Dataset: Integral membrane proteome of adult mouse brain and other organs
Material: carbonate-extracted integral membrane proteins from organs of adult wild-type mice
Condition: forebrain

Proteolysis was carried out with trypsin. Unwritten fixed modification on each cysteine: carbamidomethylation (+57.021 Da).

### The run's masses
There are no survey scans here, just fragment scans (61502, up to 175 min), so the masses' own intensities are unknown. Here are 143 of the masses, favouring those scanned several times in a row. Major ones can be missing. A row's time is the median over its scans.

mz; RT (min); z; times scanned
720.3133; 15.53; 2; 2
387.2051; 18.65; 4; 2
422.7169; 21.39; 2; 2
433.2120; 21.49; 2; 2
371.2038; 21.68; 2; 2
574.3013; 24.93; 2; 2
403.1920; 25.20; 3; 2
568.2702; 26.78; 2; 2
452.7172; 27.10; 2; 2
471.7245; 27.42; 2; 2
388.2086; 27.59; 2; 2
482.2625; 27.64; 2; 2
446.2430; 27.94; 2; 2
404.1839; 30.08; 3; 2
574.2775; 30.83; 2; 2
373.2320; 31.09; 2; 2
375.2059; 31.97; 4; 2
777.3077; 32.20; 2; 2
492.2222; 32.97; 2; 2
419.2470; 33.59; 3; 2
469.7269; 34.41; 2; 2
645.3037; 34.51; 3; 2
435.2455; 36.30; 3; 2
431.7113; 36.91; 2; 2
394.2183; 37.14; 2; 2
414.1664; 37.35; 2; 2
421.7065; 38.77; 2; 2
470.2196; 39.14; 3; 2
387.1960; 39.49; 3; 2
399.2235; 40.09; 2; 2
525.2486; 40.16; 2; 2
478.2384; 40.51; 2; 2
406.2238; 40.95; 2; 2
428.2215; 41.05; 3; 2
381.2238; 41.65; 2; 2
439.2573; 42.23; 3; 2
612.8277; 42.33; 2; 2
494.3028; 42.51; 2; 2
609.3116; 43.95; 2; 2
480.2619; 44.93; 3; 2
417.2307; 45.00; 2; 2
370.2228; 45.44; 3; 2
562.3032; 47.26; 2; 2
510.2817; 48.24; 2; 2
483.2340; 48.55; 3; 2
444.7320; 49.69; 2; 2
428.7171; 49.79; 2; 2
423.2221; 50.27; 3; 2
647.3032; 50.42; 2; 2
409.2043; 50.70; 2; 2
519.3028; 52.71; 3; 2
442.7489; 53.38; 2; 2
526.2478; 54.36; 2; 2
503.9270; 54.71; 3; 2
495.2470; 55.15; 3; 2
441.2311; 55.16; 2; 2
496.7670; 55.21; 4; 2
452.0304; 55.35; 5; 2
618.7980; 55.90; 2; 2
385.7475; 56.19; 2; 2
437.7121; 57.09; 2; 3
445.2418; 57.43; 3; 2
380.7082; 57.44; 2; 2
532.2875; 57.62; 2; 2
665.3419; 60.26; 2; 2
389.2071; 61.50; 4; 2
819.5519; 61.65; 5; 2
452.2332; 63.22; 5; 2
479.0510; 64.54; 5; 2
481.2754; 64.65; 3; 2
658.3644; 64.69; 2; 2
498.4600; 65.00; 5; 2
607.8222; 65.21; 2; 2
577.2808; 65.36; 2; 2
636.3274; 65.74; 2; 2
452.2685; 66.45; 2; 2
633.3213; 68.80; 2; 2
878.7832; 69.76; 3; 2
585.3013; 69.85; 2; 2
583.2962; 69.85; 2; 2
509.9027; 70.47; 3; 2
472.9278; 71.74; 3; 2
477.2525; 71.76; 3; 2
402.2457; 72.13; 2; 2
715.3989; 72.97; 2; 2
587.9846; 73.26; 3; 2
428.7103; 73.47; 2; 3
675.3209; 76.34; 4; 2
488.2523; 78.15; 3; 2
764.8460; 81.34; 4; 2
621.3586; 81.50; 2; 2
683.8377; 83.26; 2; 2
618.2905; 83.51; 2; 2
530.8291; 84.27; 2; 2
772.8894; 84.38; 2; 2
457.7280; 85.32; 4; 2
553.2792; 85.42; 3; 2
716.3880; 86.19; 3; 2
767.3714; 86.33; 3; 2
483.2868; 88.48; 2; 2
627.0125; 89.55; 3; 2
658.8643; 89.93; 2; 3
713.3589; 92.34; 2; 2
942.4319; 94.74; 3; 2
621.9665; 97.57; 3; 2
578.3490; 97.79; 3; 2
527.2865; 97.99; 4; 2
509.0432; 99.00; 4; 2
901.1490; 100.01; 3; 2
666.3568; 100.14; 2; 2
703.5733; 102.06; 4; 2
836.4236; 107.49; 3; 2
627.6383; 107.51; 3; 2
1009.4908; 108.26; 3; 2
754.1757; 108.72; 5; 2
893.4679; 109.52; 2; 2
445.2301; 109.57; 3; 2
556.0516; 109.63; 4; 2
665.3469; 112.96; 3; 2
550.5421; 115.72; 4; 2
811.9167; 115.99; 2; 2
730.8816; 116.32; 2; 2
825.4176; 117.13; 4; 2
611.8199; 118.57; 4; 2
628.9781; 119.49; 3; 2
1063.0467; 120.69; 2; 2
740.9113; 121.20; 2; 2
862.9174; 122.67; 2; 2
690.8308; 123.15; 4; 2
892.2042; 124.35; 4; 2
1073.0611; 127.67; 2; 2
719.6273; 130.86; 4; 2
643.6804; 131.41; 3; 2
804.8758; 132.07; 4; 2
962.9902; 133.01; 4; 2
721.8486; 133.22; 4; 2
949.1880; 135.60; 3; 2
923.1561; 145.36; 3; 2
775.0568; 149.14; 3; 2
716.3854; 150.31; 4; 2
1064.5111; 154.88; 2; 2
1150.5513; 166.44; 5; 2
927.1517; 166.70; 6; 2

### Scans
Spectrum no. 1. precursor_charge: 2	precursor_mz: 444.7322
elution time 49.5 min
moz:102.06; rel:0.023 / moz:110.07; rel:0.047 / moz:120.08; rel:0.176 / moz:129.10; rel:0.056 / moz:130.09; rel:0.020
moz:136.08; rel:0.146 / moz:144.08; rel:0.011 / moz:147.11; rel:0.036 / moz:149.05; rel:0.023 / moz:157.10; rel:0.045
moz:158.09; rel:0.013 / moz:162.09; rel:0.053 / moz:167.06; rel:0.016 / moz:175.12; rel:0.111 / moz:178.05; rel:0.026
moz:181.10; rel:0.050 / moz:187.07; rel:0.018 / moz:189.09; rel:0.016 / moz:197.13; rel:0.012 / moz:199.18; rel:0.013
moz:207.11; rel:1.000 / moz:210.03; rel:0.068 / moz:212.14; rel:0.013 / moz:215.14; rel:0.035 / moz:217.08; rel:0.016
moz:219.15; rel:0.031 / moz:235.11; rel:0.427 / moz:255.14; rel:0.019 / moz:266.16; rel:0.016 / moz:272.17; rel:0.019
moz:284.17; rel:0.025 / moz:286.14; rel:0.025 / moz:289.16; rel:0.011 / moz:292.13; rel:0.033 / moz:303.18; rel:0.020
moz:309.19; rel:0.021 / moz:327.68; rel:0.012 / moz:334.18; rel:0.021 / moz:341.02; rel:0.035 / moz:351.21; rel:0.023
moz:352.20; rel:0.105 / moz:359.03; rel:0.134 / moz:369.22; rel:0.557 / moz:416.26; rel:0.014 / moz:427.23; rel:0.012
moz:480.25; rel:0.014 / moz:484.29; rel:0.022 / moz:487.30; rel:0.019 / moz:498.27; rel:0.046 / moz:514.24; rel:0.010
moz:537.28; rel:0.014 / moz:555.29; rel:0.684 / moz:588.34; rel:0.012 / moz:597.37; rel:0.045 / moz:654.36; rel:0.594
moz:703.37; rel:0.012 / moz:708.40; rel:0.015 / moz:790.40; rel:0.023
Peptide candidates: {"SFVGEPPR": "confident, 99%"}
From: Intercellular adhesion molecule 5 (Icam5, Q60625)
Peak identities:
moz:102.06; rel:0.023; label:Imm-E / moz:110.07; rel:0.047; label:? / moz:120.08; rel:0.176; label:Imm-F / moz:129.10; rel:0.056; label:internal VG-CO / moz:130.09; rel:0.020; label:?
moz:136.08; rel:0.146; label:? / moz:144.08; rel:0.011; label:? / moz:147.11; rel:0.036; label:? / moz:149.05; rel:0.023; label:? / moz:157.10; rel:0.045; label:internal VG
moz:158.09; rel:0.013; label:y1-NH3 / moz:162.09; rel:0.053; label:? / moz:167.06; rel:0.016; label:? / moz:175.12; rel:0.111; label:y1 / moz:178.05; rel:0.026; label:?
moz:181.10; rel:0.050; label:? / moz:187.07; rel:0.018; label:internal GE / moz:189.09; rel:0.016; label:? / moz:197.13; rel:0.012; label:? / moz:199.18; rel:0.013; label:?
moz:207.11; rel:1.000; label:a2 / moz:210.03; rel:0.068; label:? / moz:212.14; rel:0.013; label:? / moz:215.14; rel:0.035; label:? / moz:217.08; rel:0.016; label:?
moz:219.15; rel:0.031; label:? / moz:235.11; rel:0.427; label:b2 / moz:255.14; rel:0.019; label:y2-NH3 / moz:266.16; rel:0.016; label:? / moz:272.17; rel:0.019; label:y2
moz:284.17; rel:0.025; label:? / moz:286.14; rel:0.025; label:internal VGE / moz:289.16; rel:0.011; label:? / moz:292.13; rel:0.033; label:? / moz:303.18; rel:0.020; label:?
moz:309.19; rel:0.021; label:? / moz:327.68; rel:0.012; label:y6^2+ / moz:334.18; rel:0.021; label:b3 / moz:341.02; rel:0.035; label:? / moz:351.21; rel:0.023; label:y3-H2O
moz:352.20; rel:0.105; label:y3-NH3 / moz:359.03; rel:0.134; label:? / moz:369.22; rel:0.557; label:y3 / moz:416.26; rel:0.014; label:? / moz:427.23; rel:0.012; label:?
moz:480.25; rel:0.014; label:y4-H2O / moz:484.29; rel:0.022; label:? / moz:487.30; rel:0.019; label:? / moz:498.27; rel:0.046; label:y4 / moz:514.24; rel:0.010; label:?
moz:537.28; rel:0.014; label:y5-H2O / moz:555.29; rel:0.684; label:y5 / moz:588.34; rel:0.012; label:? / moz:597.37; rel:0.045; label:? / moz:654.36; rel:0.594; label:y6
moz:703.37; rel:0.012; label:? / moz:708.40; rel:0.015; label:? / moz:790.40; rel:0.023; label:?

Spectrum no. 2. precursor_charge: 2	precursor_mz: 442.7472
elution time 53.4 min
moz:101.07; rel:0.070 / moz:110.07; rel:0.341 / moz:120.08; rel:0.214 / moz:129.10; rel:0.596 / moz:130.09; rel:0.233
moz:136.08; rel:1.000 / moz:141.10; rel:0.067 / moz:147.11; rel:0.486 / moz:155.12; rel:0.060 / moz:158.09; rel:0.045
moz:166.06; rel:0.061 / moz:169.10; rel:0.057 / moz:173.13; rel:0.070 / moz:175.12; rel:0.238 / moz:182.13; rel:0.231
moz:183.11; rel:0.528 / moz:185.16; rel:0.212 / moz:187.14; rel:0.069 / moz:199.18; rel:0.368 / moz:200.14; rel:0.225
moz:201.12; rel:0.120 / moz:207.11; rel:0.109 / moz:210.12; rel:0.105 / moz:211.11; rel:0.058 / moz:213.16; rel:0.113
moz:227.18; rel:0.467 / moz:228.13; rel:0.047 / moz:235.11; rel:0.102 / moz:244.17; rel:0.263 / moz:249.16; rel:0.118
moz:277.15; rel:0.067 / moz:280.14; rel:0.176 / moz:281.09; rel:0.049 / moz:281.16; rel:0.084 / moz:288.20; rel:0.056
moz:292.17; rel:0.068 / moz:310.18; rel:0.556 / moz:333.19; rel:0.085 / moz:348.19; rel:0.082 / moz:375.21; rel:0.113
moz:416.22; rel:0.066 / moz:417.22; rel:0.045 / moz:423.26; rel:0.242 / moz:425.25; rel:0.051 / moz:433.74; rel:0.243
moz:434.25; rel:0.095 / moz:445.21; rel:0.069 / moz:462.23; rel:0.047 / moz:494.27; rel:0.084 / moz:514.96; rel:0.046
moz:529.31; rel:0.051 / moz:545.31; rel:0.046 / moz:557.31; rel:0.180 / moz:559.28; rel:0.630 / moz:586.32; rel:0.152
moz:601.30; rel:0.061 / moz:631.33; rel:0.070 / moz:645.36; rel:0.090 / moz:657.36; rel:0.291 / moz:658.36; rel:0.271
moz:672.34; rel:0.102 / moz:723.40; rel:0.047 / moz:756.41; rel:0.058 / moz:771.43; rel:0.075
Peptide candidates: {"QVAYIYK": "confident, 99%"}
From: Adenylyl cyclase-associated protein 1 (Cap1, P40124)
Peak identities:
moz:101.07; rel:0.070; label:a1 / moz:110.07; rel:0.341; label:? / moz:120.08; rel:0.214; label:? / moz:129.10; rel:0.596; label:y1-H2O / moz:130.09; rel:0.233; label:y1-NH3
moz:136.08; rel:1.000; label:Imm-Y / moz:141.10; rel:0.067; label:? / moz:147.11; rel:0.486; label:y1 / moz:155.12; rel:0.060; label:? / moz:158.09; rel:0.045; label:?
moz:166.06; rel:0.061; label:? / moz:169.10; rel:0.057; label:? / moz:173.13; rel:0.070; label:? / moz:175.12; rel:0.238; label:? / moz:182.13; rel:0.231; label:?
moz:183.11; rel:0.528; label:? / moz:185.16; rel:0.212; label:? / moz:187.14; rel:0.069; label:? / moz:199.18; rel:0.368; label:? / moz:200.14; rel:0.225; label:a2
moz:201.12; rel:0.120; label:? / moz:207.11; rel:0.109; label:? / moz:210.12; rel:0.105; label:b2-H2O / moz:211.11; rel:0.058; label:b2-NH3 / moz:213.16; rel:0.113; label:?
moz:227.18; rel:0.467; label:? / moz:228.13; rel:0.047; label:b2 / moz:235.11; rel:0.102; label:? / moz:244.17; rel:0.263; label:? / moz:249.16; rel:0.118; label:?
moz:277.15; rel:0.067; label:? / moz:280.14; rel:0.176; label:? / moz:281.09; rel:0.049; label:? / moz:281.16; rel:0.084; label:b3-H2O / moz:288.20; rel:0.056; label:?
moz:292.17; rel:0.068; label:y2-H2O / moz:310.18; rel:0.556; label:y2 / moz:333.19; rel:0.085; label:? / moz:348.19; rel:0.082; label:internal AYI / moz:375.21; rel:0.113; label:?
moz:416.22; rel:0.066; label:? / moz:417.22; rel:0.045; label:? / moz:423.26; rel:0.242; label:y3 / moz:425.25; rel:0.051; label:? / moz:433.74; rel:0.243; label:p-H2O^2+
moz:434.25; rel:0.095; label:? / moz:445.21; rel:0.069; label:b4-NH3 / moz:462.23; rel:0.047; label:b4 / moz:494.27; rel:0.084; label:? / moz:514.96; rel:0.046; label:?
moz:529.31; rel:0.051; label:? / moz:545.31; rel:0.046; label:? / moz:557.31; rel:0.180; label:b5-H2O / moz:559.28; rel:0.630; label:? / moz:586.32; rel:0.152; label:y4
moz:601.30; rel:0.061; label:? / moz:631.33; rel:0.070; label:? / moz:645.36; rel:0.090; label:? / moz:657.36; rel:0.291; label:y5 / moz:658.36; rel:0.271; label:?
moz:672.34; rel:0.102; label:? / moz:723.40; rel:0.047; label:? / moz:756.41; rel:0.058; label:? / moz:771.43; rel:0.075; label:?

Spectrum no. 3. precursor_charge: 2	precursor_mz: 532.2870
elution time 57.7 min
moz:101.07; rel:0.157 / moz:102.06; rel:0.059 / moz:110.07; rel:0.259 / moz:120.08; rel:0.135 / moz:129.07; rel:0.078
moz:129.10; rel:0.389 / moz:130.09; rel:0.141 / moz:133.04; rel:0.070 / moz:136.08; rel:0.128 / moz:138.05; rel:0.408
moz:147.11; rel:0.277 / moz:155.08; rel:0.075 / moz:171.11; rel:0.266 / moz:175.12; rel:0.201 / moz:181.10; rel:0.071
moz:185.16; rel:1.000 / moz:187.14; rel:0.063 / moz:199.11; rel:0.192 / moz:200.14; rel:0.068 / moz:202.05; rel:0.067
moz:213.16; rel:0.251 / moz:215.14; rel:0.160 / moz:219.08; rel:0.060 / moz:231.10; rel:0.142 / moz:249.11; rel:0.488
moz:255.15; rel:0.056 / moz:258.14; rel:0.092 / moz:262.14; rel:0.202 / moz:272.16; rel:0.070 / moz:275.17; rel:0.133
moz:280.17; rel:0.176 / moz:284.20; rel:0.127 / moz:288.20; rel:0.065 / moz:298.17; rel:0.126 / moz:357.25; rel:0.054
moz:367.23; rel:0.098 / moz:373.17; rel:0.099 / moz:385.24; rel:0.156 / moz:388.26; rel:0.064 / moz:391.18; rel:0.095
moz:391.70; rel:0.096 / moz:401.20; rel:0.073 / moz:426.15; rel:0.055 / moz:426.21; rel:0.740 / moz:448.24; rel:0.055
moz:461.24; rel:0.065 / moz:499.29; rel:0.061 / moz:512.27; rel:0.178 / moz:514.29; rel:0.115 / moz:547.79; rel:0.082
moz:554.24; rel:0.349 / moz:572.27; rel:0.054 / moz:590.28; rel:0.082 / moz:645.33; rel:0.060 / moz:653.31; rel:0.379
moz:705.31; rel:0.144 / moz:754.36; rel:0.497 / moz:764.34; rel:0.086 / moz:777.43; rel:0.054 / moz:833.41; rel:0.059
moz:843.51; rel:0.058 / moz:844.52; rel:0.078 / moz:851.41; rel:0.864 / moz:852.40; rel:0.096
Peptide candidates: {"IVPTVYEDK": "confident, 99%"}
From: Endoplasmic reticulum-Golgi intermediate compartment protein 1 (Ergic1, Q9DC16)
Peak identities:
moz:101.07; rel:0.157; label:? / moz:102.06; rel:0.059; label:Imm-E / moz:110.07; rel:0.259; label:? / moz:120.08; rel:0.135; label:? / moz:129.07; rel:0.078; label:?
moz:129.10; rel:0.389; label:y1-H2O / moz:130.09; rel:0.141; label:y1-NH3 / moz:133.04; rel:0.070; label:? / moz:136.08; rel:0.128; label:Imm-Y / moz:138.05; rel:0.408; label:?
moz:147.11; rel:0.277; label:y1 / moz:155.08; rel:0.075; label:? / moz:171.11; rel:0.266; label:internal PT-CO / moz:175.12; rel:0.201; label:? / moz:181.10; rel:0.071; label:internal PT-H2O
moz:185.16; rel:1.000; label:a2 / moz:187.14; rel:0.063; label:? / moz:199.11; rel:0.192; label:internal PT / moz:200.14; rel:0.068; label:? / moz:202.05; rel:0.067; label:?
moz:213.16; rel:0.251; label:b2 / moz:215.14; rel:0.160; label:? / moz:219.08; rel:0.060; label:? / moz:231.10; rel:0.142; label:? / moz:249.11; rel:0.488; label:?
moz:255.15; rel:0.056; label:? / moz:258.14; rel:0.092; label:? / moz:262.14; rel:0.202; label:y2 / moz:272.16; rel:0.070; label:? / moz:275.17; rel:0.133; label:?
moz:280.17; rel:0.176; label:internal VPT-H2O / moz:284.20; rel:0.127; label:? / moz:288.20; rel:0.065; label:? / moz:298.17; rel:0.126; label:internal VPT / moz:357.25; rel:0.054; label:?
moz:367.23; rel:0.098; label:? / moz:373.17; rel:0.099; label:y3-H2O / moz:385.24; rel:0.156; label:? / moz:388.26; rel:0.064; label:? / moz:391.18; rel:0.095; label:y3
moz:391.70; rel:0.096; label:? / moz:401.20; rel:0.073; label:? / moz:426.15; rel:0.055; label:? / moz:426.21; rel:0.740; label:y7^2+ / moz:448.24; rel:0.055; label:?
moz:461.24; rel:0.065; label:internal PTVY / moz:499.29; rel:0.061; label:? / moz:512.27; rel:0.178; label:? / moz:514.29; rel:0.115; label:? / moz:547.79; rel:0.082; label:?
moz:554.24; rel:0.349; label:y4 / moz:572.27; rel:0.054; label:? / moz:590.28; rel:0.082; label:internal PTVYE / moz:645.33; rel:0.060; label:? / moz:653.31; rel:0.379; label:y5
moz:705.31; rel:0.144; label:internal PTVYED / moz:754.36; rel:0.497; label:y6 / moz:764.34; rel:0.086; label:? / moz:777.43; rel:0.054; label:? / moz:833.41; rel:0.059; label:y7-H2O
moz:843.51; rel:0.058; label:? / moz:844.52; rel:0.078; label:? / moz:851.41; rel:0.864; label:y7 / moz:852.40; rel:0.096; label:?

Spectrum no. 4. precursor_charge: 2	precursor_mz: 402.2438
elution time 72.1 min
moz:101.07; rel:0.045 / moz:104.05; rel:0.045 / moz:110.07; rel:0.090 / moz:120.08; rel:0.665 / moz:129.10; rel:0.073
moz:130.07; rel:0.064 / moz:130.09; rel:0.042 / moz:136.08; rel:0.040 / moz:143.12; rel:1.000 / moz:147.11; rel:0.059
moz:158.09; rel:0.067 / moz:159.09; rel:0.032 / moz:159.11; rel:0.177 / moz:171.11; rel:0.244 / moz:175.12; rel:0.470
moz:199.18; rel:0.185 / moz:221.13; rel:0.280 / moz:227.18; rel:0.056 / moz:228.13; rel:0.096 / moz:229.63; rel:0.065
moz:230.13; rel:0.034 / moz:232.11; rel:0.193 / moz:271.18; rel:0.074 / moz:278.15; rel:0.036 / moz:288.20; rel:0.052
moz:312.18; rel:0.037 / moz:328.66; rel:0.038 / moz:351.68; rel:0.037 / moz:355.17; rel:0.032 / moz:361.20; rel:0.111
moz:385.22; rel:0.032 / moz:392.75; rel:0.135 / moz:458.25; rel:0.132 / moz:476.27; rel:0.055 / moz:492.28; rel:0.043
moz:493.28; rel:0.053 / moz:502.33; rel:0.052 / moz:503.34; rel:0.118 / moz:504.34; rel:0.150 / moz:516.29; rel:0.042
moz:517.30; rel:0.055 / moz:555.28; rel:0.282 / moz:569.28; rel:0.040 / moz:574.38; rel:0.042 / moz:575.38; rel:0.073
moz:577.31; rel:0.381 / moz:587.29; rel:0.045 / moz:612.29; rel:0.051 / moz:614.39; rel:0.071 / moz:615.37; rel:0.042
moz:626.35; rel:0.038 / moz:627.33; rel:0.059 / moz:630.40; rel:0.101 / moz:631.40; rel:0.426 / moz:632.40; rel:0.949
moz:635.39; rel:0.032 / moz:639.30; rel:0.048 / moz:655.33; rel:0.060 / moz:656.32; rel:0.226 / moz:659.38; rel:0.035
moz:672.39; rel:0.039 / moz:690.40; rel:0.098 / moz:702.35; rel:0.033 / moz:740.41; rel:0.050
Peptide candidates: {"ILTGMLR": "confident, 98%"}
From: Vesicle transport through interaction with t-SNAREs homolog 1A (Vti1a, O89116)
Peak identities:
moz:101.07; rel:0.045; label:? / moz:104.05; rel:0.045; label:Imm-M / moz:110.07; rel:0.090; label:? / moz:120.08; rel:0.665; label:? / moz:129.10; rel:0.073; label:?
moz:130.07; rel:0.064; label:? / moz:130.09; rel:0.042; label:? / moz:136.08; rel:0.040; label:? / moz:143.12; rel:1.000; label:? / moz:147.11; rel:0.059; label:?
moz:158.09; rel:0.067; label:y1-NH3 / moz:159.09; rel:0.032; label:? / moz:159.11; rel:0.177; label:? / moz:171.11; rel:0.244; label:? / moz:175.12; rel:0.470; label:y1
moz:199.18; rel:0.185; label:a2 / moz:221.13; rel:0.280; label:? / moz:227.18; rel:0.056; label:b2 / moz:228.13; rel:0.096; label:? / moz:229.63; rel:0.065; label:?
moz:230.13; rel:0.034; label:? / moz:232.11; rel:0.193; label:? / moz:271.18; rel:0.074; label:y2-NH3 / moz:278.15; rel:0.036; label:? / moz:288.20; rel:0.052; label:y2
moz:312.18; rel:0.037; label:? / moz:328.66; rel:0.038; label:? / moz:351.68; rel:0.037; label:? / moz:355.17; rel:0.032; label:? / moz:361.20; rel:0.111; label:?
moz:385.22; rel:0.032; label:? / moz:392.75; rel:0.135; label:? / moz:458.25; rel:0.132; label:? / moz:476.27; rel:0.055; label:y4 / moz:492.28; rel:0.043; label:?
moz:493.28; rel:0.053; label:? / moz:502.33; rel:0.052; label:? / moz:503.34; rel:0.118; label:? / moz:504.34; rel:0.150; label:? / moz:516.29; rel:0.042; label:?
moz:517.30; rel:0.055; label:? / moz:555.28; rel:0.282; label:? / moz:569.28; rel:0.040; label:? / moz:574.38; rel:0.042; label:? / moz:575.38; rel:0.073; label:?
moz:577.31; rel:0.381; label:y5 / moz:587.29; rel:0.045; label:? / moz:612.29; rel:0.051; label:? / moz:614.39; rel:0.071; label:? / moz:615.37; rel:0.042; label:?
moz:626.35; rel:0.038; label:? / moz:627.33; rel:0.059; label:? / moz:630.40; rel:0.101; label:? / moz:631.40; rel:0.426; label:? / moz:632.40; rel:0.949; label:?
moz:635.39; rel:0.032; label:? / moz:639.30; rel:0.048; label:? / moz:655.33; rel:0.060; label:? / moz:656.32; rel:0.226; label:? / moz:659.38; rel:0.035; label:?
moz:672.39; rel:0.039; label:y6-H2O / moz:690.40; rel:0.098; label:y6 / moz:702.35; rel:0.033; label:? / moz:740.41; rel:0.050; label:?

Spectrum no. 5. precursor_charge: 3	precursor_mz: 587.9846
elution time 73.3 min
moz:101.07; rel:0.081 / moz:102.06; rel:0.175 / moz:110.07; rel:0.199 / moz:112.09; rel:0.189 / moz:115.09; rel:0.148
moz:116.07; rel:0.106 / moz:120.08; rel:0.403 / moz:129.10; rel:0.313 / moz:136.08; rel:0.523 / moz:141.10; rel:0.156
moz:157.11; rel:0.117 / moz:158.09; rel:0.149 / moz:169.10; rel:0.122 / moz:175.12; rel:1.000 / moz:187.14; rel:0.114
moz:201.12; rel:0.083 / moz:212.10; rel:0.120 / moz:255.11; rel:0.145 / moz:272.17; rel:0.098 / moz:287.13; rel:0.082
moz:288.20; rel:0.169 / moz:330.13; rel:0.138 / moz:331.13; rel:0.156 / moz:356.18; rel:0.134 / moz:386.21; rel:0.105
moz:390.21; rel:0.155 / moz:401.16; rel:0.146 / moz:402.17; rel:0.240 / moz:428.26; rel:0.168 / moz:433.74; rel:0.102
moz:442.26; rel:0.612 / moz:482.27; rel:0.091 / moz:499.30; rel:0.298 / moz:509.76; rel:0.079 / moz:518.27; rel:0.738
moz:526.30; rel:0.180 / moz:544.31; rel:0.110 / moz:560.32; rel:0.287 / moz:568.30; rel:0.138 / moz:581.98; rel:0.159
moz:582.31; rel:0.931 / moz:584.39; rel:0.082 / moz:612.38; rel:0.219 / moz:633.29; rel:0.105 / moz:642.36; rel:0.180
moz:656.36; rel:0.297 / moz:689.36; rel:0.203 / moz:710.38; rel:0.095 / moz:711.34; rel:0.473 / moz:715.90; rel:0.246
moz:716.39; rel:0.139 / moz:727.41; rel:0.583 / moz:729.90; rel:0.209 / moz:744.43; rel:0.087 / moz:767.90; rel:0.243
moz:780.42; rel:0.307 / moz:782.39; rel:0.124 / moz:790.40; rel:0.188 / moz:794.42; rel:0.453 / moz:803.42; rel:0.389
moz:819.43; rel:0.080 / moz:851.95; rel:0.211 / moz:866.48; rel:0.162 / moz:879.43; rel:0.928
Peptide candidates: {"RASALIDRPAPYFER": "confident, 99%"}
From: Band 4.1-like protein 3 (Epb41l3, Q9WV92)
Peak identities:
moz:101.07; rel:0.081; label:? / moz:102.06; rel:0.175; label:Imm-E / moz:110.07; rel:0.199; label:? / moz:112.09; rel:0.189; label:Imm-R-NH3 / moz:115.09; rel:0.148; label:?
moz:116.07; rel:0.106; label:? / moz:120.08; rel:0.403; label:Imm-F / moz:129.10; rel:0.313; label:? / moz:136.08; rel:0.523; label:Imm-Y / moz:141.10; rel:0.156; label:internal PA-CO
moz:157.11; rel:0.117; label:y1-H2O / moz:158.09; rel:0.149; label:b3^2+ / moz:169.10; rel:0.122; label:internal PA / moz:175.12; rel:1.000; label:y1 / moz:187.14; rel:0.114; label:?
moz:201.12; rel:0.083; label:? / moz:212.10; rel:0.120; label:? / moz:255.11; rel:0.145; label:? / moz:272.17; rel:0.098; label:? / moz:287.13; rel:0.082; label:y2-NH3
moz:288.20; rel:0.169; label:? / moz:330.13; rel:0.138; label:? / moz:331.13; rel:0.156; label:? / moz:356.18; rel:0.134; label:y5^2+ / moz:386.21; rel:0.105; label:?
moz:390.21; rel:0.155; label:? / moz:401.16; rel:0.146; label:? / moz:402.17; rel:0.240; label:? / moz:428.26; rel:0.168; label:? / moz:433.74; rel:0.102; label:b8-NH3^2+
moz:442.26; rel:0.612; label:b8^2+ / moz:482.27; rel:0.091; label:b5-NH3 / moz:499.30; rel:0.298; label:b5 / moz:509.76; rel:0.079; label:y8-NH3^2+ / moz:518.27; rel:0.738; label:y8^2+
moz:526.30; rel:0.180; label:b10^2+ / moz:544.31; rel:0.110; label:? / moz:560.32; rel:0.287; label:? / moz:568.30; rel:0.138; label:? / moz:581.98; rel:0.159; label:p-H2O^3+
moz:582.31; rel:0.931; label:p-NH3^3+ / moz:584.39; rel:0.082; label:a6 / moz:612.38; rel:0.219; label:b6 / moz:633.29; rel:0.105; label:? / moz:642.36; rel:0.180; label:?
moz:656.36; rel:0.297; label:b12^2+ / moz:689.36; rel:0.203; label:? / moz:710.38; rel:0.095; label:b7-NH3 / moz:711.34; rel:0.473; label:y5 / moz:715.90; rel:0.246; label:?
moz:716.39; rel:0.139; label:? / moz:727.41; rel:0.583; label:b7 / moz:729.90; rel:0.209; label:b13^2+ / moz:744.43; rel:0.087; label:? / moz:767.90; rel:0.243; label:y13^2+
moz:780.42; rel:0.307; label:? / moz:782.39; rel:0.124; label:y6 / moz:790.40; rel:0.188; label:? / moz:794.42; rel:0.453; label:b14^2+ / moz:803.42; rel:0.389; label:y14^2+
moz:819.43; rel:0.080; label:? / moz:851.95; rel:0.211; label:? / moz:866.48; rel:0.162; label:b8-NH3 / moz:879.43; rel:0.928; label:y7

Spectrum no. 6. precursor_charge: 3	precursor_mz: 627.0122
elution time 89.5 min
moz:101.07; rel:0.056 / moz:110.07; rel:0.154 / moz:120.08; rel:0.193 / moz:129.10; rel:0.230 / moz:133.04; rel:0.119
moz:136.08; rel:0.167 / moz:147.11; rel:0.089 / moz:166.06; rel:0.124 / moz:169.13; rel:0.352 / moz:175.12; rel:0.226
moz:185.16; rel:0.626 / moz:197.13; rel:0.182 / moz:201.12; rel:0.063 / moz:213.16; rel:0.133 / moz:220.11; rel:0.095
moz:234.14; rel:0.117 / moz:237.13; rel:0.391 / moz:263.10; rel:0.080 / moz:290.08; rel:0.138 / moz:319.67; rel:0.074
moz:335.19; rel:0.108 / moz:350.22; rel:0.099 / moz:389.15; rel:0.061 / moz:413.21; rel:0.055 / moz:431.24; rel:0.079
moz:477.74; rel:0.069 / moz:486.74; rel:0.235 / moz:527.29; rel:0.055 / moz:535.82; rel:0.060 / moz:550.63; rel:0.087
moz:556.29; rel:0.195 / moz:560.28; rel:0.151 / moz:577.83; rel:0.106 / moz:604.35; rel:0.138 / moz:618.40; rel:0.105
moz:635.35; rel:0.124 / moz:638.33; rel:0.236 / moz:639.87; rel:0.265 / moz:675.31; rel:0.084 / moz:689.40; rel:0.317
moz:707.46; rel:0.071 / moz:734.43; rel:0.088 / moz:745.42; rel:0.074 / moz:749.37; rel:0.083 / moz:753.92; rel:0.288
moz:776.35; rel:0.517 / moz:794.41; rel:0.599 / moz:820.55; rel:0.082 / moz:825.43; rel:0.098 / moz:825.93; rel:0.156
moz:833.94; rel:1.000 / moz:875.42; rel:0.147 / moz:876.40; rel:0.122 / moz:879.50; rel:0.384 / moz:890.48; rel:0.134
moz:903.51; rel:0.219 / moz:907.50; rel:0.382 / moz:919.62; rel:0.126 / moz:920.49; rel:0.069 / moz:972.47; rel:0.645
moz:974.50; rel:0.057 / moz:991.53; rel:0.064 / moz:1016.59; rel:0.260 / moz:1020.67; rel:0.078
Peptide candidates: {"VICEVAHITLDRSPLR": "confident, 99%"}
From: Tyrosine-protein phosphatase non-receptor type substrate 1 (Sirpa, P97797)
Peak identities:
moz:101.07; rel:0.056; label:? / moz:110.07; rel:0.154; label:Imm-H / moz:120.08; rel:0.193; label:? / moz:129.10; rel:0.230; label:? / moz:133.04; rel:0.119; label:Imm-C(cam)
moz:136.08; rel:0.167; label:? / moz:147.11; rel:0.089; label:? / moz:166.06; rel:0.124; label:? / moz:169.13; rel:0.352; label:? / moz:175.12; rel:0.226; label:y1
moz:185.16; rel:0.626; label:a2 / moz:197.13; rel:0.182; label:? / moz:201.12; rel:0.063; label:? / moz:213.16; rel:0.133; label:b2 / moz:220.11; rel:0.095; label:?
moz:234.14; rel:0.117; label:? / moz:237.13; rel:0.391; label:? / moz:263.10; rel:0.080; label:? / moz:290.08; rel:0.138; label:? / moz:319.67; rel:0.074; label:?
moz:335.19; rel:0.108; label:? / moz:350.22; rel:0.099; label:? / moz:389.15; rel:0.061; label:internal CEV / moz:413.21; rel:0.055; label:? / moz:431.24; rel:0.079; label:?
moz:477.74; rel:0.069; label:? / moz:486.74; rel:0.235; label:? / moz:527.29; rel:0.055; label:? / moz:535.82; rel:0.060; label:y9^2+ / moz:550.63; rel:0.087; label:?
moz:556.29; rel:0.195; label:y14^3+ / moz:560.28; rel:0.151; label:? / moz:577.83; rel:0.106; label:? / moz:604.35; rel:0.138; label:y10^2+ / moz:618.40; rel:0.105; label:?
moz:635.35; rel:0.124; label:? / moz:638.33; rel:0.236; label:? / moz:639.87; rel:0.265; label:y11^2+ / moz:675.31; rel:0.084; label:? / moz:689.40; rel:0.317; label:y12^2+
moz:707.46; rel:0.071; label:? / moz:734.43; rel:0.088; label:? / moz:745.42; rel:0.074; label:? / moz:749.37; rel:0.083; label:? / moz:753.92; rel:0.288; label:y13^2+
moz:776.35; rel:0.517; label:? / moz:794.41; rel:0.599; label:? / moz:820.55; rel:0.082; label:? / moz:825.43; rel:0.098; label:y14-NH3^2+ / moz:825.93; rel:0.156; label:y14-NH3^2+ isotope
moz:833.94; rel:1.000; label:y14^2+ / moz:875.42; rel:0.147; label:? / moz:876.40; rel:0.122; label:? / moz:879.50; rel:0.384; label:? / moz:890.48; rel:0.134; label:y15^2+
moz:903.51; rel:0.219; label:? / moz:907.50; rel:0.382; label:? / moz:919.62; rel:0.126; label:? / moz:920.49; rel:0.069; label:? / moz:972.47; rel:0.645; label:?
moz:974.50; rel:0.057; label:? / moz:991.53; rel:0.064; label:? / moz:1016.59; rel:0.260; label:? / moz:1020.67; rel:0.078; label:?

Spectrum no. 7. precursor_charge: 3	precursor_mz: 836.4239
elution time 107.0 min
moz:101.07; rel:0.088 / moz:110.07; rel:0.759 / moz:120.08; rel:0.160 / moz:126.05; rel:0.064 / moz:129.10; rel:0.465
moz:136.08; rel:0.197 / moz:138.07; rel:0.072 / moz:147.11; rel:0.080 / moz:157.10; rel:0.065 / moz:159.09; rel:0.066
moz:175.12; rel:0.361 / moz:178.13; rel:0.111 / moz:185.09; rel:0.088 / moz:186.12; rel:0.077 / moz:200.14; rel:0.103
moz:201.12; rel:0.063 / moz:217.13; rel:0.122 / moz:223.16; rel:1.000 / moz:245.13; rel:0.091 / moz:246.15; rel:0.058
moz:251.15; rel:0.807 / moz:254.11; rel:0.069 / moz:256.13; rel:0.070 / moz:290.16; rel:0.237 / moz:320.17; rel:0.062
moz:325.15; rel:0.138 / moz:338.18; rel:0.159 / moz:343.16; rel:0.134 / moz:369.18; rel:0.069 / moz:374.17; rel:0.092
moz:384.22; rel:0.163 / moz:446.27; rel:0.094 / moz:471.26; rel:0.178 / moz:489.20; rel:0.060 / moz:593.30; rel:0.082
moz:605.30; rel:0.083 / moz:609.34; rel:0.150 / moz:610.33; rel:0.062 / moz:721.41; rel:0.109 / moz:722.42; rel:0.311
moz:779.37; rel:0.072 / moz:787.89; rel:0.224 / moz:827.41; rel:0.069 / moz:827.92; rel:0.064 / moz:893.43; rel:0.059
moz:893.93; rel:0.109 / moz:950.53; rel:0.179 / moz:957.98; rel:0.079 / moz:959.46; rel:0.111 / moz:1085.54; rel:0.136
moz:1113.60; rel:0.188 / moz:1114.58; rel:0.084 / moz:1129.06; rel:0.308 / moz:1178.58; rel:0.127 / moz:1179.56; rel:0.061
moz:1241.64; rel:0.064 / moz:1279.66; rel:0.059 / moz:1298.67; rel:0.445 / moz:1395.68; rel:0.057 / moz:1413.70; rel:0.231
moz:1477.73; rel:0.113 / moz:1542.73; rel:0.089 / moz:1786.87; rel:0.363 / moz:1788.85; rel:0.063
Peptide candidates: {"HISPSAKPFEN[+0.9840]GQYLDIYGITR": "confident, 99%"}
From: Neuronal growth regulator 1 (Negr1, Q80Z24)
Peak identities:
moz:101.07; rel:0.088; label:Imm-Q / moz:110.07; rel:0.759; label:Imm-H / moz:120.08; rel:0.160; label:Imm-F / moz:126.05; rel:0.064; label:? / moz:129.10; rel:0.465; label:?
moz:136.08; rel:0.197; label:Imm-Y / moz:138.07; rel:0.072; label:? / moz:147.11; rel:0.080; label:? / moz:157.10; rel:0.065; label:internal SP-CO / moz:159.09; rel:0.066; label:?
moz:175.12; rel:0.361; label:y1 / moz:178.13; rel:0.111; label:? / moz:185.09; rel:0.088; label:internal SP / moz:186.12; rel:0.077; label:y3-H2O^2+ / moz:200.14; rel:0.103; label:internal AK
moz:201.12; rel:0.063; label:internal IS / moz:217.13; rel:0.122; label:internal PF-CO / moz:223.16; rel:1.000; label:a2 / moz:245.13; rel:0.091; label:internal PF / moz:246.15; rel:0.058; label:?
moz:251.15; rel:0.807; label:b2 / moz:254.11; rel:0.069; label:? / moz:256.13; rel:0.070; label:internal PSA / moz:290.16; rel:0.237; label:? / moz:320.17; rel:0.062; label:b3-H2O
moz:325.15; rel:0.138; label:? / moz:338.18; rel:0.159; label:b3 / moz:343.16; rel:0.134; label:internal SPSA / moz:369.18; rel:0.069; label:? / moz:374.17; rel:0.092; label:internal PFE
moz:384.22; rel:0.163; label:internal PSAK / moz:446.27; rel:0.094; label:y4 / moz:471.26; rel:0.178; label:? / moz:489.20; rel:0.060; label:internal PFEN[+0.9840] / moz:593.30; rel:0.082; label:b6
moz:605.30; rel:0.083; label:b11^2+ / moz:609.34; rel:0.150; label:y5 / moz:610.33; rel:0.062; label:? / moz:721.41; rel:0.109; label:b7 / moz:722.42; rel:0.311; label:y6
moz:779.37; rel:0.072; label:b14^2+ / moz:787.89; rel:0.224; label:? / moz:827.41; rel:0.069; label:b15-NH3^2+ / moz:827.92; rel:0.064; label:? / moz:893.43; rel:0.059; label:b16^2+
moz:893.93; rel:0.109; label:y15^2+ / moz:950.53; rel:0.179; label:y8 / moz:957.98; rel:0.079; label:y16^2+ / moz:959.46; rel:0.111; label:? / moz:1085.54; rel:0.136; label:y19^2+
moz:1113.60; rel:0.188; label:y9 / moz:1114.58; rel:0.084; label:? / moz:1129.06; rel:0.308; label:y20^2+ / moz:1178.58; rel:0.127; label:? / moz:1179.56; rel:0.061; label:?
moz:1241.64; rel:0.064; label:y10 / moz:1279.66; rel:0.059; label:? / moz:1298.67; rel:0.445; label:y11 / moz:1395.68; rel:0.057; label:y12-H2O / moz:1413.70; rel:0.231; label:y12
moz:1477.73; rel:0.113; label:? / moz:1542.73; rel:0.089; label:y13 / moz:1786.87; rel:0.363; label:y15 / moz:1788.85; rel:0.063; label:?

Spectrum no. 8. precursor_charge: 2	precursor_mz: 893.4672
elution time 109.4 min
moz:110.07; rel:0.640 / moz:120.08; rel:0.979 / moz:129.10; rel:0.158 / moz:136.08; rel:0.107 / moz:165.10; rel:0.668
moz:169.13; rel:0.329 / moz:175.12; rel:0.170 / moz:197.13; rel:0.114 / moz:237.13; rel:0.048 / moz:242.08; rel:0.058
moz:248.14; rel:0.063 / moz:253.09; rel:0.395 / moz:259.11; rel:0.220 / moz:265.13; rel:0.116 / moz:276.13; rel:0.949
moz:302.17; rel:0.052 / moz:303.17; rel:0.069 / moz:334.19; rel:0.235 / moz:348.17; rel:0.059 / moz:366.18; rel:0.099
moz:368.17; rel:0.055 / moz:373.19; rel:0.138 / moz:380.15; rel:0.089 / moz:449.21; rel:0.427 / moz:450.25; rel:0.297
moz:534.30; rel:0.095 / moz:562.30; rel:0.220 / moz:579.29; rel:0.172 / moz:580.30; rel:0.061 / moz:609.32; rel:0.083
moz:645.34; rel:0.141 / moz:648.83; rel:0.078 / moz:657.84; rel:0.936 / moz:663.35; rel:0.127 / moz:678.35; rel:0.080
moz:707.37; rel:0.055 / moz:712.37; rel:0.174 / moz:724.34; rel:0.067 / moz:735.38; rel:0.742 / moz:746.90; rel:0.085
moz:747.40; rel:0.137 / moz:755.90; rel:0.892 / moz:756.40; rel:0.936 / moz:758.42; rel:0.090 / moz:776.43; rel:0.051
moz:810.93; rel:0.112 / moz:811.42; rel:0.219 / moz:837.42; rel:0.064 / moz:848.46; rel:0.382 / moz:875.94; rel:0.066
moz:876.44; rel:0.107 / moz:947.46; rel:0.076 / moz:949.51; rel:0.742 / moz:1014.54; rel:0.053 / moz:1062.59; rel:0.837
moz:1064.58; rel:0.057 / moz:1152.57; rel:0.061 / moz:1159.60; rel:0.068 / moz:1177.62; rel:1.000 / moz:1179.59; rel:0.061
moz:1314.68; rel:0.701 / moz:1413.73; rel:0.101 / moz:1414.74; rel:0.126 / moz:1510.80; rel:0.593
Peptide candidates: {"FQPVHDLTIGVEFGAR": "confident, 99%"}
From: Ras-related protein Rab-2A (Rab2a, P53994) (or a close relative)
Peak identities:
moz:110.07; rel:0.640; label:Imm-H / moz:120.08; rel:0.979; label:Imm-F / moz:129.10; rel:0.158; label:? / moz:136.08; rel:0.107; label:? / moz:165.10; rel:0.668; label:?
moz:169.13; rel:0.329; label:internal PV-CO / moz:175.12; rel:0.170; label:y1 / moz:197.13; rel:0.114; label:internal PV / moz:237.13; rel:0.048; label:internal VH / moz:242.08; rel:0.058; label:?
moz:248.14; rel:0.063; label:a2 / moz:253.09; rel:0.395; label:internal HD / moz:259.11; rel:0.220; label:b2-NH3 / moz:265.13; rel:0.116; label:? / moz:276.13; rel:0.949; label:b2
moz:302.17; rel:0.052; label:? / moz:303.17; rel:0.069; label:y3 / moz:334.19; rel:0.235; label:internal PVH / moz:348.17; rel:0.059; label:? / moz:366.18; rel:0.099; label:internal HDL
moz:368.17; rel:0.055; label:? / moz:373.19; rel:0.138; label:b3 / moz:380.15; rel:0.089; label:? / moz:449.21; rel:0.427; label:internal PVHD / moz:450.25; rel:0.297; label:y4
moz:534.30; rel:0.095; label:? / moz:562.30; rel:0.220; label:internal PVHDL / moz:579.29; rel:0.172; label:y5 / moz:580.30; rel:0.061; label:? / moz:609.32; rel:0.083; label:b5
moz:645.34; rel:0.141; label:? / moz:648.83; rel:0.078; label:y12-H2O^2+ / moz:657.84; rel:0.936; label:y12^2+ / moz:663.35; rel:0.127; label:internal PVHDLT / moz:678.35; rel:0.080; label:y6
moz:707.37; rel:0.055; label:y13^2+ / moz:712.37; rel:0.174; label:? / moz:724.34; rel:0.067; label:b6 / moz:735.38; rel:0.742; label:y7 / moz:746.90; rel:0.085; label:y14-H2O^2+
moz:747.40; rel:0.137; label:y14-H2O^2+ isotope / moz:755.90; rel:0.892; label:y14^2+ / moz:756.40; rel:0.936; label:y14^2+ isotope / moz:758.42; rel:0.090; label:? / moz:776.43; rel:0.051; label:?
moz:810.93; rel:0.112; label:y15-H2O^2+ / moz:811.42; rel:0.219; label:y15-NH3^2+ / moz:837.42; rel:0.064; label:b7 / moz:848.46; rel:0.382; label:y8 / moz:875.94; rel:0.066; label:?
moz:876.44; rel:0.107; label:? / moz:947.46; rel:0.076; label:? / moz:949.51; rel:0.742; label:y9 / moz:1014.54; rel:0.053; label:? / moz:1062.59; rel:0.837; label:y10
moz:1064.58; rel:0.057; label:? / moz:1152.57; rel:0.061; label:? / moz:1159.60; rel:0.068; label:y11-H2O / moz:1177.62; rel:1.000; label:y11 / moz:1179.59; rel:0.061; label:?
moz:1314.68; rel:0.701; label:y12 / moz:1413.73; rel:0.101; label:? / moz:1414.74; rel:0.126; label:? / moz:1510.80; rel:0.593; label:y14

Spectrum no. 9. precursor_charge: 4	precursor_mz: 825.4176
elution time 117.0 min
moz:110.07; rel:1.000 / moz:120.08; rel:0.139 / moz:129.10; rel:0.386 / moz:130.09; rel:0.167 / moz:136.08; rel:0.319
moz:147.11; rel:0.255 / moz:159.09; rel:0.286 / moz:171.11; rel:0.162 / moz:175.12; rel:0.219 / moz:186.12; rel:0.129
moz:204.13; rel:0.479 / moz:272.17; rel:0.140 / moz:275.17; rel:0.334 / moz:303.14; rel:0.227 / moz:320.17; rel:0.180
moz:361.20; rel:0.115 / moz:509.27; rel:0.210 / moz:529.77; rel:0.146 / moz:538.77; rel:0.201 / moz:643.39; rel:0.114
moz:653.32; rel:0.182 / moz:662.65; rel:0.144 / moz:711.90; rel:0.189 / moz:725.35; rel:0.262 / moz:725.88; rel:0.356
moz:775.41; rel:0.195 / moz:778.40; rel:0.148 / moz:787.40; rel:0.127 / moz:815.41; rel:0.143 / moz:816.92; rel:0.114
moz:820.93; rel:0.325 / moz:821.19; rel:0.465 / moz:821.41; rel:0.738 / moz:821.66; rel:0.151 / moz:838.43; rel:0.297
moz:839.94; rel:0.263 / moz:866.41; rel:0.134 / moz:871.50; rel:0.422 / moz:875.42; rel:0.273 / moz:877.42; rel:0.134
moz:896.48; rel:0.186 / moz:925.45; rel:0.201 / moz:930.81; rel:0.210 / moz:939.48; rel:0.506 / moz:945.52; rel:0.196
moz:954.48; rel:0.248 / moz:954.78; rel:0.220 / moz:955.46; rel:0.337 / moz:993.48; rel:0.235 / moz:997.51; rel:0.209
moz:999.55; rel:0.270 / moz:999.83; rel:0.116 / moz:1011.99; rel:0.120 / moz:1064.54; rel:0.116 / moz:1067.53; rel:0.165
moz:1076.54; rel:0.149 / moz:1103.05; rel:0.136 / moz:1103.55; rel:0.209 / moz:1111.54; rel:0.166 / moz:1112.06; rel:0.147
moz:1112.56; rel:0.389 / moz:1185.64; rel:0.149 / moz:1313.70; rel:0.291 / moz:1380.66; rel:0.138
Peptide candidates: {"YRPLILDQWQHVELSDGTAHTITDAYAGK": "confident, 99%"}
From: Ciliary neurotrophic factor receptor subunit alpha (Cntfr, O88507)
Peak identities:
moz:110.07; rel:1.000; label:Imm-H / moz:120.08; rel:0.139; label:? / moz:129.10; rel:0.386; label:y1-H2O / moz:130.09; rel:0.167; label:y1-NH3 / moz:136.08; rel:0.319; label:Imm-Y
moz:147.11; rel:0.255; label:y1 / moz:159.09; rel:0.286; label:Imm-W / moz:171.11; rel:0.162; label:? / moz:175.12; rel:0.219; label:? / moz:186.12; rel:0.129; label:y2-H2O
moz:204.13; rel:0.479; label:y2 / moz:272.17; rel:0.140; label:? / moz:275.17; rel:0.334; label:y3 / moz:303.14; rel:0.227; label:b2-NH3 / moz:320.17; rel:0.180; label:b2
moz:361.20; rel:0.115; label:? / moz:509.27; rel:0.210; label:y5 / moz:529.77; rel:0.146; label:y10-H2O^2+ / moz:538.77; rel:0.201; label:y10^2+ / moz:643.39; rel:0.114; label:b5
moz:653.32; rel:0.182; label:y13^2+ / moz:662.65; rel:0.144; label:y19^3+ / moz:711.90; rel:0.189; label:? / moz:725.35; rel:0.262; label:y7 / moz:725.88; rel:0.356; label:b11^2+
moz:775.41; rel:0.195; label:b12^2+ / moz:778.40; rel:0.148; label:? / moz:787.40; rel:0.127; label:b20^3+ / moz:815.41; rel:0.143; label:? / moz:816.92; rel:0.114; label:?
moz:820.93; rel:0.325; label:? / moz:821.19; rel:0.465; label:? / moz:821.41; rel:0.738; label:? / moz:821.66; rel:0.151; label:? / moz:838.43; rel:0.297; label:y8
moz:839.94; rel:0.263; label:b13^2+ / moz:866.41; rel:0.134; label:y17-H2O^2+ / moz:871.50; rel:0.422; label:b7 / moz:875.42; rel:0.273; label:y17^2+ / moz:877.42; rel:0.134; label:?
moz:896.48; rel:0.186; label:b14^2+ / moz:925.45; rel:0.201; label:? / moz:930.81; rel:0.210; label:b24^3+ / moz:939.48; rel:0.506; label:y9 / moz:945.52; rel:0.196; label:?
moz:954.48; rel:0.248; label:b25^3+ / moz:954.78; rel:0.220; label:? / moz:955.46; rel:0.337; label:? / moz:993.48; rel:0.235; label:y19^2+ / moz:997.51; rel:0.209; label:b16^2+
moz:999.55; rel:0.270; label:b8 / moz:999.83; rel:0.116; label:? / moz:1011.99; rel:0.120; label:? / moz:1064.54; rel:0.116; label:? / moz:1067.53; rel:0.165; label:b18-H2O^2+
moz:1076.54; rel:0.149; label:y10 / moz:1103.05; rel:0.136; label:b19-H2O^2+ / moz:1103.55; rel:0.209; label:b19-NH3^2+ / moz:1111.54; rel:0.166; label:? / moz:1112.06; rel:0.147; label:b19^2+
moz:1112.56; rel:0.389; label:? / moz:1185.64; rel:0.149; label:b9 / moz:1313.70; rel:0.291; label:b10 / moz:1380.66; rel:0.138; label:?

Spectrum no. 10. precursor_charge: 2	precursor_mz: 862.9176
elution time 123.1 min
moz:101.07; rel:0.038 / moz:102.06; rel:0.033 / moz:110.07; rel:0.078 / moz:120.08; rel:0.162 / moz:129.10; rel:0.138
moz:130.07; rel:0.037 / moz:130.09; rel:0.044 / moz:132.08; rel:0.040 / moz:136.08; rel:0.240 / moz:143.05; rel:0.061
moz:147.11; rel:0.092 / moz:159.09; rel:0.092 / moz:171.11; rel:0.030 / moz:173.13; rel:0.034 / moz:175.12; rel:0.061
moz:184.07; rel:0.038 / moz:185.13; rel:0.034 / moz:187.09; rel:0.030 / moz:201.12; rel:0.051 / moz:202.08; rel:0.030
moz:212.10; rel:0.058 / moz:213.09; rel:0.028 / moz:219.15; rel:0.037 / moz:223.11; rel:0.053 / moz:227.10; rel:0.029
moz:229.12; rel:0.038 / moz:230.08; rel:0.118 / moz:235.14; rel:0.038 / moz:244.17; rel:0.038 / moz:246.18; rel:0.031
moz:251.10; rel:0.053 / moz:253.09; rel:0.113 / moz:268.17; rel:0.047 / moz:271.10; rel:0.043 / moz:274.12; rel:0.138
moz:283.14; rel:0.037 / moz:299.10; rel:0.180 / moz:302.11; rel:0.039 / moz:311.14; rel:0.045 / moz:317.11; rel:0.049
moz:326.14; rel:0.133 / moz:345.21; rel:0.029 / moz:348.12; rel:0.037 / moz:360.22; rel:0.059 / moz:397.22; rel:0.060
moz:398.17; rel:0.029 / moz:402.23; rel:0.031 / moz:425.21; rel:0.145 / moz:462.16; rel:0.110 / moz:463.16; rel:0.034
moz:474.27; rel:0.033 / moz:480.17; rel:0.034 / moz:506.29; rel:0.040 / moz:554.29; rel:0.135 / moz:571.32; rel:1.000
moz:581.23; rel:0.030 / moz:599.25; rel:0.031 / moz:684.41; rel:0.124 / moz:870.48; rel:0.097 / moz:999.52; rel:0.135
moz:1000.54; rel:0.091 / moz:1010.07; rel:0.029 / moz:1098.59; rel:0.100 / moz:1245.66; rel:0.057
Peptide candidates: {"[+27.9949]-NSSYFVEWIPNNVK": "likely, 75%", "NSS[+27.9949]YFVEWIPNNVK": "unlikely, 10%"}
From: Tubulin beta-4B chain (Tubb4b, P68372) (or a close relative)
Peak identities, assuming the first:
moz:101.07; rel:0.038; label:? / moz:102.06; rel:0.033; label:Imm-E / moz:110.07; rel:0.078; label:? / moz:120.08; rel:0.162; label:Imm-F / moz:129.10; rel:0.138; label:y1-H2O
moz:130.07; rel:0.037; label:? / moz:130.09; rel:0.044; label:y1-NH3 / moz:132.08; rel:0.040; label:? / moz:136.08; rel:0.240; label:Imm-Y / moz:143.05; rel:0.061; label:b1
moz:147.11; rel:0.092; label:y1 / moz:159.09; rel:0.092; label:Imm-W / moz:171.11; rel:0.030; label:? / moz:173.13; rel:0.034; label:? / moz:175.12; rel:0.061; label:?
moz:184.07; rel:0.038; label:? / moz:185.13; rel:0.034; label:? / moz:187.09; rel:0.030; label:? / moz:201.12; rel:0.051; label:internal VE-CO / moz:202.08; rel:0.030; label:a2
moz:212.10; rel:0.058; label:internal PN / moz:213.09; rel:0.028; label:? / moz:219.15; rel:0.037; label:? / moz:223.11; rel:0.053; label:internal SY-CO / moz:227.10; rel:0.029; label:?
moz:229.12; rel:0.038; label:internal VE / moz:230.08; rel:0.118; label:b2 / moz:235.14; rel:0.038; label:? / moz:244.17; rel:0.038; label:? / moz:246.18; rel:0.031; label:y2
moz:251.10; rel:0.053; label:internal SY / moz:253.09; rel:0.113; label:? / moz:268.17; rel:0.047; label:? / moz:271.10; rel:0.043; label:? / moz:274.12; rel:0.138; label:?
moz:283.14; rel:0.037; label:internal YF-CO / moz:299.10; rel:0.180; label:b3-H2O / moz:302.11; rel:0.039; label:? / moz:311.14; rel:0.045; label:internal YF / moz:317.11; rel:0.049; label:b3
moz:326.14; rel:0.133; label:internal PNN / moz:345.21; rel:0.029; label:? / moz:348.12; rel:0.037; label:? / moz:360.22; rel:0.059; label:y3 / moz:397.22; rel:0.060; label:internal WIP
moz:398.17; rel:0.029; label:internal SYF / moz:402.23; rel:0.031; label:? / moz:425.21; rel:0.145; label:internal PNNV / moz:462.16; rel:0.110; label:b4-H2O / moz:463.16; rel:0.034; label:?
moz:474.27; rel:0.033; label:y4 / moz:480.17; rel:0.034; label:b4 / moz:506.29; rel:0.040; label:? / moz:554.29; rel:0.135; label:y5-NH3 / moz:571.32; rel:1.000; label:y5
moz:581.23; rel:0.030; label:? / moz:599.25; rel:0.031; label:? / moz:684.41; rel:0.124; label:y6 / moz:870.48; rel:0.097; label:y7 / moz:999.52; rel:0.135; label:y8
moz:1000.54; rel:0.091; label:? / moz:1010.07; rel:0.029; label:? / moz:1098.59; rel:0.100; label:y9 / moz:1245.66; rel:0.057; label:y10

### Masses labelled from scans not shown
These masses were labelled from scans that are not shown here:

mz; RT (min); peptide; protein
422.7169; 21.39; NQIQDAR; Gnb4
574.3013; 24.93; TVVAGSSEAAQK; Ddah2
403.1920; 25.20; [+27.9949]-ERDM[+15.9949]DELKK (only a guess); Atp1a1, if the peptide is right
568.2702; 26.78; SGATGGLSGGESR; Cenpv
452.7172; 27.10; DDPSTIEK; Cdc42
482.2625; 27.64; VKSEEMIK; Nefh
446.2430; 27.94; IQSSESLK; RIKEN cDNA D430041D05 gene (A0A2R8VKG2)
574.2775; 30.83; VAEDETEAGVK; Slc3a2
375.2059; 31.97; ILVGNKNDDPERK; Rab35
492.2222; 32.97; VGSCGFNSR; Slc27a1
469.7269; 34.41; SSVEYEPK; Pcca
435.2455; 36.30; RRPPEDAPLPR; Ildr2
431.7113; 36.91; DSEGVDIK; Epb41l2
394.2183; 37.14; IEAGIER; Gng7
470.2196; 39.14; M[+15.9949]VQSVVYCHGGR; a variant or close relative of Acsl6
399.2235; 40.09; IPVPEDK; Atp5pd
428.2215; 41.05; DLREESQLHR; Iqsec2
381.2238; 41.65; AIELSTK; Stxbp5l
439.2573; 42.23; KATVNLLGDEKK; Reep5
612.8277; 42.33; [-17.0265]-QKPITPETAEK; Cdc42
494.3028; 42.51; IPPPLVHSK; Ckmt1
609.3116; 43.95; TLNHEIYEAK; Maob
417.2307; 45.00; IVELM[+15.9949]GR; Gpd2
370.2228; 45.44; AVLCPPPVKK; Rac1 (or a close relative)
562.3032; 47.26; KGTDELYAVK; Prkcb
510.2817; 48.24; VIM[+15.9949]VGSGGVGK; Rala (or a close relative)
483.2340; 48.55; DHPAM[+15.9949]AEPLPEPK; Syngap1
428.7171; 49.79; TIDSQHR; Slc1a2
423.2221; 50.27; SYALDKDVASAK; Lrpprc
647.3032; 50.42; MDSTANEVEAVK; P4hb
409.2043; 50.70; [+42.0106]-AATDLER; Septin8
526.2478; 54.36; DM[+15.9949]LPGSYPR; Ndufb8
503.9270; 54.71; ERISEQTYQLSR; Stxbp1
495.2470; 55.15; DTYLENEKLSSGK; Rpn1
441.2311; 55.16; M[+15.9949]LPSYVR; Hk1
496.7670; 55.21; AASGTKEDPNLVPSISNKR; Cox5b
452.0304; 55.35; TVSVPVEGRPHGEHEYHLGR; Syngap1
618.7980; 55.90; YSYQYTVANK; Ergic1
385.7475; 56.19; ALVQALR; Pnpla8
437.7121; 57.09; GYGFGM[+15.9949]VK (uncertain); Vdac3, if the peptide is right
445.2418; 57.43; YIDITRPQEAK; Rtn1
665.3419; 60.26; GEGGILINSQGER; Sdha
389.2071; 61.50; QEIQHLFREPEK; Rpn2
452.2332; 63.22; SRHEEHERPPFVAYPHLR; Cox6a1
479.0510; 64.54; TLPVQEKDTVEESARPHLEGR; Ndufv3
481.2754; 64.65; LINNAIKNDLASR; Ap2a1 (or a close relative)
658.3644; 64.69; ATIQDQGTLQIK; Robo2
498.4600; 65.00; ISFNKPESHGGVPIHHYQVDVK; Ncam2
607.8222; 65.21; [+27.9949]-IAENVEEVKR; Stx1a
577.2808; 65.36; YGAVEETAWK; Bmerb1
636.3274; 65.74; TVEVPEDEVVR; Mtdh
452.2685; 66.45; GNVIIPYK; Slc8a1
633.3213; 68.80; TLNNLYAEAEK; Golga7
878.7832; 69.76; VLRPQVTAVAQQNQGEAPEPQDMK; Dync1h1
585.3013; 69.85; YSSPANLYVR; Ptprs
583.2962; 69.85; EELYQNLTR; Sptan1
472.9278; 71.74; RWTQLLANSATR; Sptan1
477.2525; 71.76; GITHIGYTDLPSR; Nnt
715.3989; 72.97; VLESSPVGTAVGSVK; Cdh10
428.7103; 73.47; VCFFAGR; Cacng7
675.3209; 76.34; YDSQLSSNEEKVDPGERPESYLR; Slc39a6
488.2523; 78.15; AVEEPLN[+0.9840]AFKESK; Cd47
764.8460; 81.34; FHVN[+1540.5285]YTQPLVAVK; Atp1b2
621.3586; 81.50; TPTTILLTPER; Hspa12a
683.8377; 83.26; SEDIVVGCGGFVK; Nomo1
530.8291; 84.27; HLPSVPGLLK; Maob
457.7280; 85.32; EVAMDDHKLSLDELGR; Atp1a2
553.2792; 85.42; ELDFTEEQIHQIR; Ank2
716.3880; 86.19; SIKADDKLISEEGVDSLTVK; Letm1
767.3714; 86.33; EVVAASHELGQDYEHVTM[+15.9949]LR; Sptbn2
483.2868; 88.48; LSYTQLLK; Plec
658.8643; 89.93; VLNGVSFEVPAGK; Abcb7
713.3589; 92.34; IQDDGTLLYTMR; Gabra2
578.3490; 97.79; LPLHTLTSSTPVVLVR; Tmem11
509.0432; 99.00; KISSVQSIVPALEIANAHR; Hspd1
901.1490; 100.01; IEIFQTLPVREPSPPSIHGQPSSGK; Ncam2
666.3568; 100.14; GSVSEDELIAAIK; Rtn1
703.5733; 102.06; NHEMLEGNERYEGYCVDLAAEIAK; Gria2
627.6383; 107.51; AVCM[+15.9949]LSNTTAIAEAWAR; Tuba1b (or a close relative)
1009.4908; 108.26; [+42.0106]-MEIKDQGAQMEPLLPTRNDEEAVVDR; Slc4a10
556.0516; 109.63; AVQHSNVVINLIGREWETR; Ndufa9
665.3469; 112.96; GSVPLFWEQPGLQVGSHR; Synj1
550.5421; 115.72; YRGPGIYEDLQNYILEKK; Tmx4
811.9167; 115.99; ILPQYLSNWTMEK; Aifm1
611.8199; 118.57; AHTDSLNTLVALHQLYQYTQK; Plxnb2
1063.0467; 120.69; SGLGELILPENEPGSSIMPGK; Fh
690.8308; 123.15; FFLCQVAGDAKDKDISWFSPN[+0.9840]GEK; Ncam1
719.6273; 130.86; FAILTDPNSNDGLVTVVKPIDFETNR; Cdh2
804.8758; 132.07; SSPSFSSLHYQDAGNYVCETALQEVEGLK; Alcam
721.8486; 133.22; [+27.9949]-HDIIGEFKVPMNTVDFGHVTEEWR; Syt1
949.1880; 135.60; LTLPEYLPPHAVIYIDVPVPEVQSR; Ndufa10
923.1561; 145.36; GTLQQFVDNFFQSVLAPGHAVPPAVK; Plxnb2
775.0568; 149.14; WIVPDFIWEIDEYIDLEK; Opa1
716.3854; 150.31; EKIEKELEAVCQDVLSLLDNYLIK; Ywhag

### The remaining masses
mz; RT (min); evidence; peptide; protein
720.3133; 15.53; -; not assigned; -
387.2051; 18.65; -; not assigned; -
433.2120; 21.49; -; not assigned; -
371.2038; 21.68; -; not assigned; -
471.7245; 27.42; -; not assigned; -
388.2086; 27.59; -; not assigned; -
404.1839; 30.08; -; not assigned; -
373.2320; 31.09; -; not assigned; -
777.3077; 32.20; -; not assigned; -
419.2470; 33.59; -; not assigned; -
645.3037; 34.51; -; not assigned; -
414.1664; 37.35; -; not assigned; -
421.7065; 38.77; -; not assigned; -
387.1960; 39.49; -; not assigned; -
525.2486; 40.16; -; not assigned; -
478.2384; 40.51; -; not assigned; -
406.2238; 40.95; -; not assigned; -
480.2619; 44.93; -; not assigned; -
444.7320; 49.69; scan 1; SFVGEPPR; Icam5
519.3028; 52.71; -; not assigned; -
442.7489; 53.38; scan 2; QVAYIYK; Cap1
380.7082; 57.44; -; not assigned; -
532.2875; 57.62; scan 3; IVPTVYEDK; Ergic1
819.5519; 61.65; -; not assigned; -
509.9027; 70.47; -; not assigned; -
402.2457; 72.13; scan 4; ILTGMLR; Vti1a
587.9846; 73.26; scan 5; RASALIDRPAPYFER; Epb41l3
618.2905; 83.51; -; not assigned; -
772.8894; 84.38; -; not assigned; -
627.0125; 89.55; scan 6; VICEVAHITLDRSPLR; Sirpa
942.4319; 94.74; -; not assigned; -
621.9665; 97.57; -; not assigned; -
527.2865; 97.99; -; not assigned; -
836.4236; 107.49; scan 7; HISPSAKPFEN[+0.9840]GQYLDIYGITR; Negr1
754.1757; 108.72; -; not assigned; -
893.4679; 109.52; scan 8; FQPVHDLTIGVEFGAR; Rab2a (or a close relative)
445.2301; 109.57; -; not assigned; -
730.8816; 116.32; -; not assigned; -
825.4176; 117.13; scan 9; YRPLILDQWQHVELSDGTAHTITDAYAGK; Cntfr
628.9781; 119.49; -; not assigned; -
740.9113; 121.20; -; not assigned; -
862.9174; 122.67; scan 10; [+27.9949]-NSSYFVEWIPNNVK (site uncertain); Tubb4b (or a close relative)
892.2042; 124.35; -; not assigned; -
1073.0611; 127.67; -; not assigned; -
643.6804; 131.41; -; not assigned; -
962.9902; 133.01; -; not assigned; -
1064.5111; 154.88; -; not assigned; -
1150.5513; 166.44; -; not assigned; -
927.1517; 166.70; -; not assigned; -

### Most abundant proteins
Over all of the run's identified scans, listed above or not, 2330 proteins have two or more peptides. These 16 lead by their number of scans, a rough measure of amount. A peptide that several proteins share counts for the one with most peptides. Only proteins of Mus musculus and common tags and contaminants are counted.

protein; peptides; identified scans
Sodium/potassium-transporting ATPase subunit alpha-3 (Atp1a3, Q6PIC6); 149; 851
Spectrin alpha chain, non-erythrocytic 1 (Sptan1, P16546); 235; 368
ADP/ATP translocase 1 (Slc25a4, P48962); 64; 271
Spectrin beta chain, non-erythrocytic 1 (Sptbn1, Q62261); 165; 270
Non-selective voltage-gated ion channel VDAC1 (Vdac1, Q60932); 44; 265
Excitatory amino acid transporter 2 (Slc1a2, P43006); 52; 260
Tubulin beta-4B chain (Tubb4b, P68372); 51; 219
Neural cell adhesion molecule 1 (Ncam1, P13595); 75; 208
Guanine nucleotide-binding protein G(o) subunit alpha (Gnao1, P18872); 66; 206
Contactin-1 (Cntn1, P12960); 80; 197
2',3'-cyclic-nucleotide 3'-phosphodiesterase (Cnp, P16330); 64; 197
Plasma membrane calcium-transporting ATPase 2 (Atp2b2, Q9R0K7); 87; 191
ATP synthase F(1) complex subunit alpha, mitochondrial (Atp5f1a, Q03265); 64; 191
ATP synthase F(1) complex catalytic subunit beta, mitochondrial (Atp5f1b, P56480); 44; 191
Hexokinase-1 (Hk1, P17710); 76; 190
Sodium/potassium-transporting ATPase subunit alpha-2 (Atp1a2, Q6PIE5); 61; 182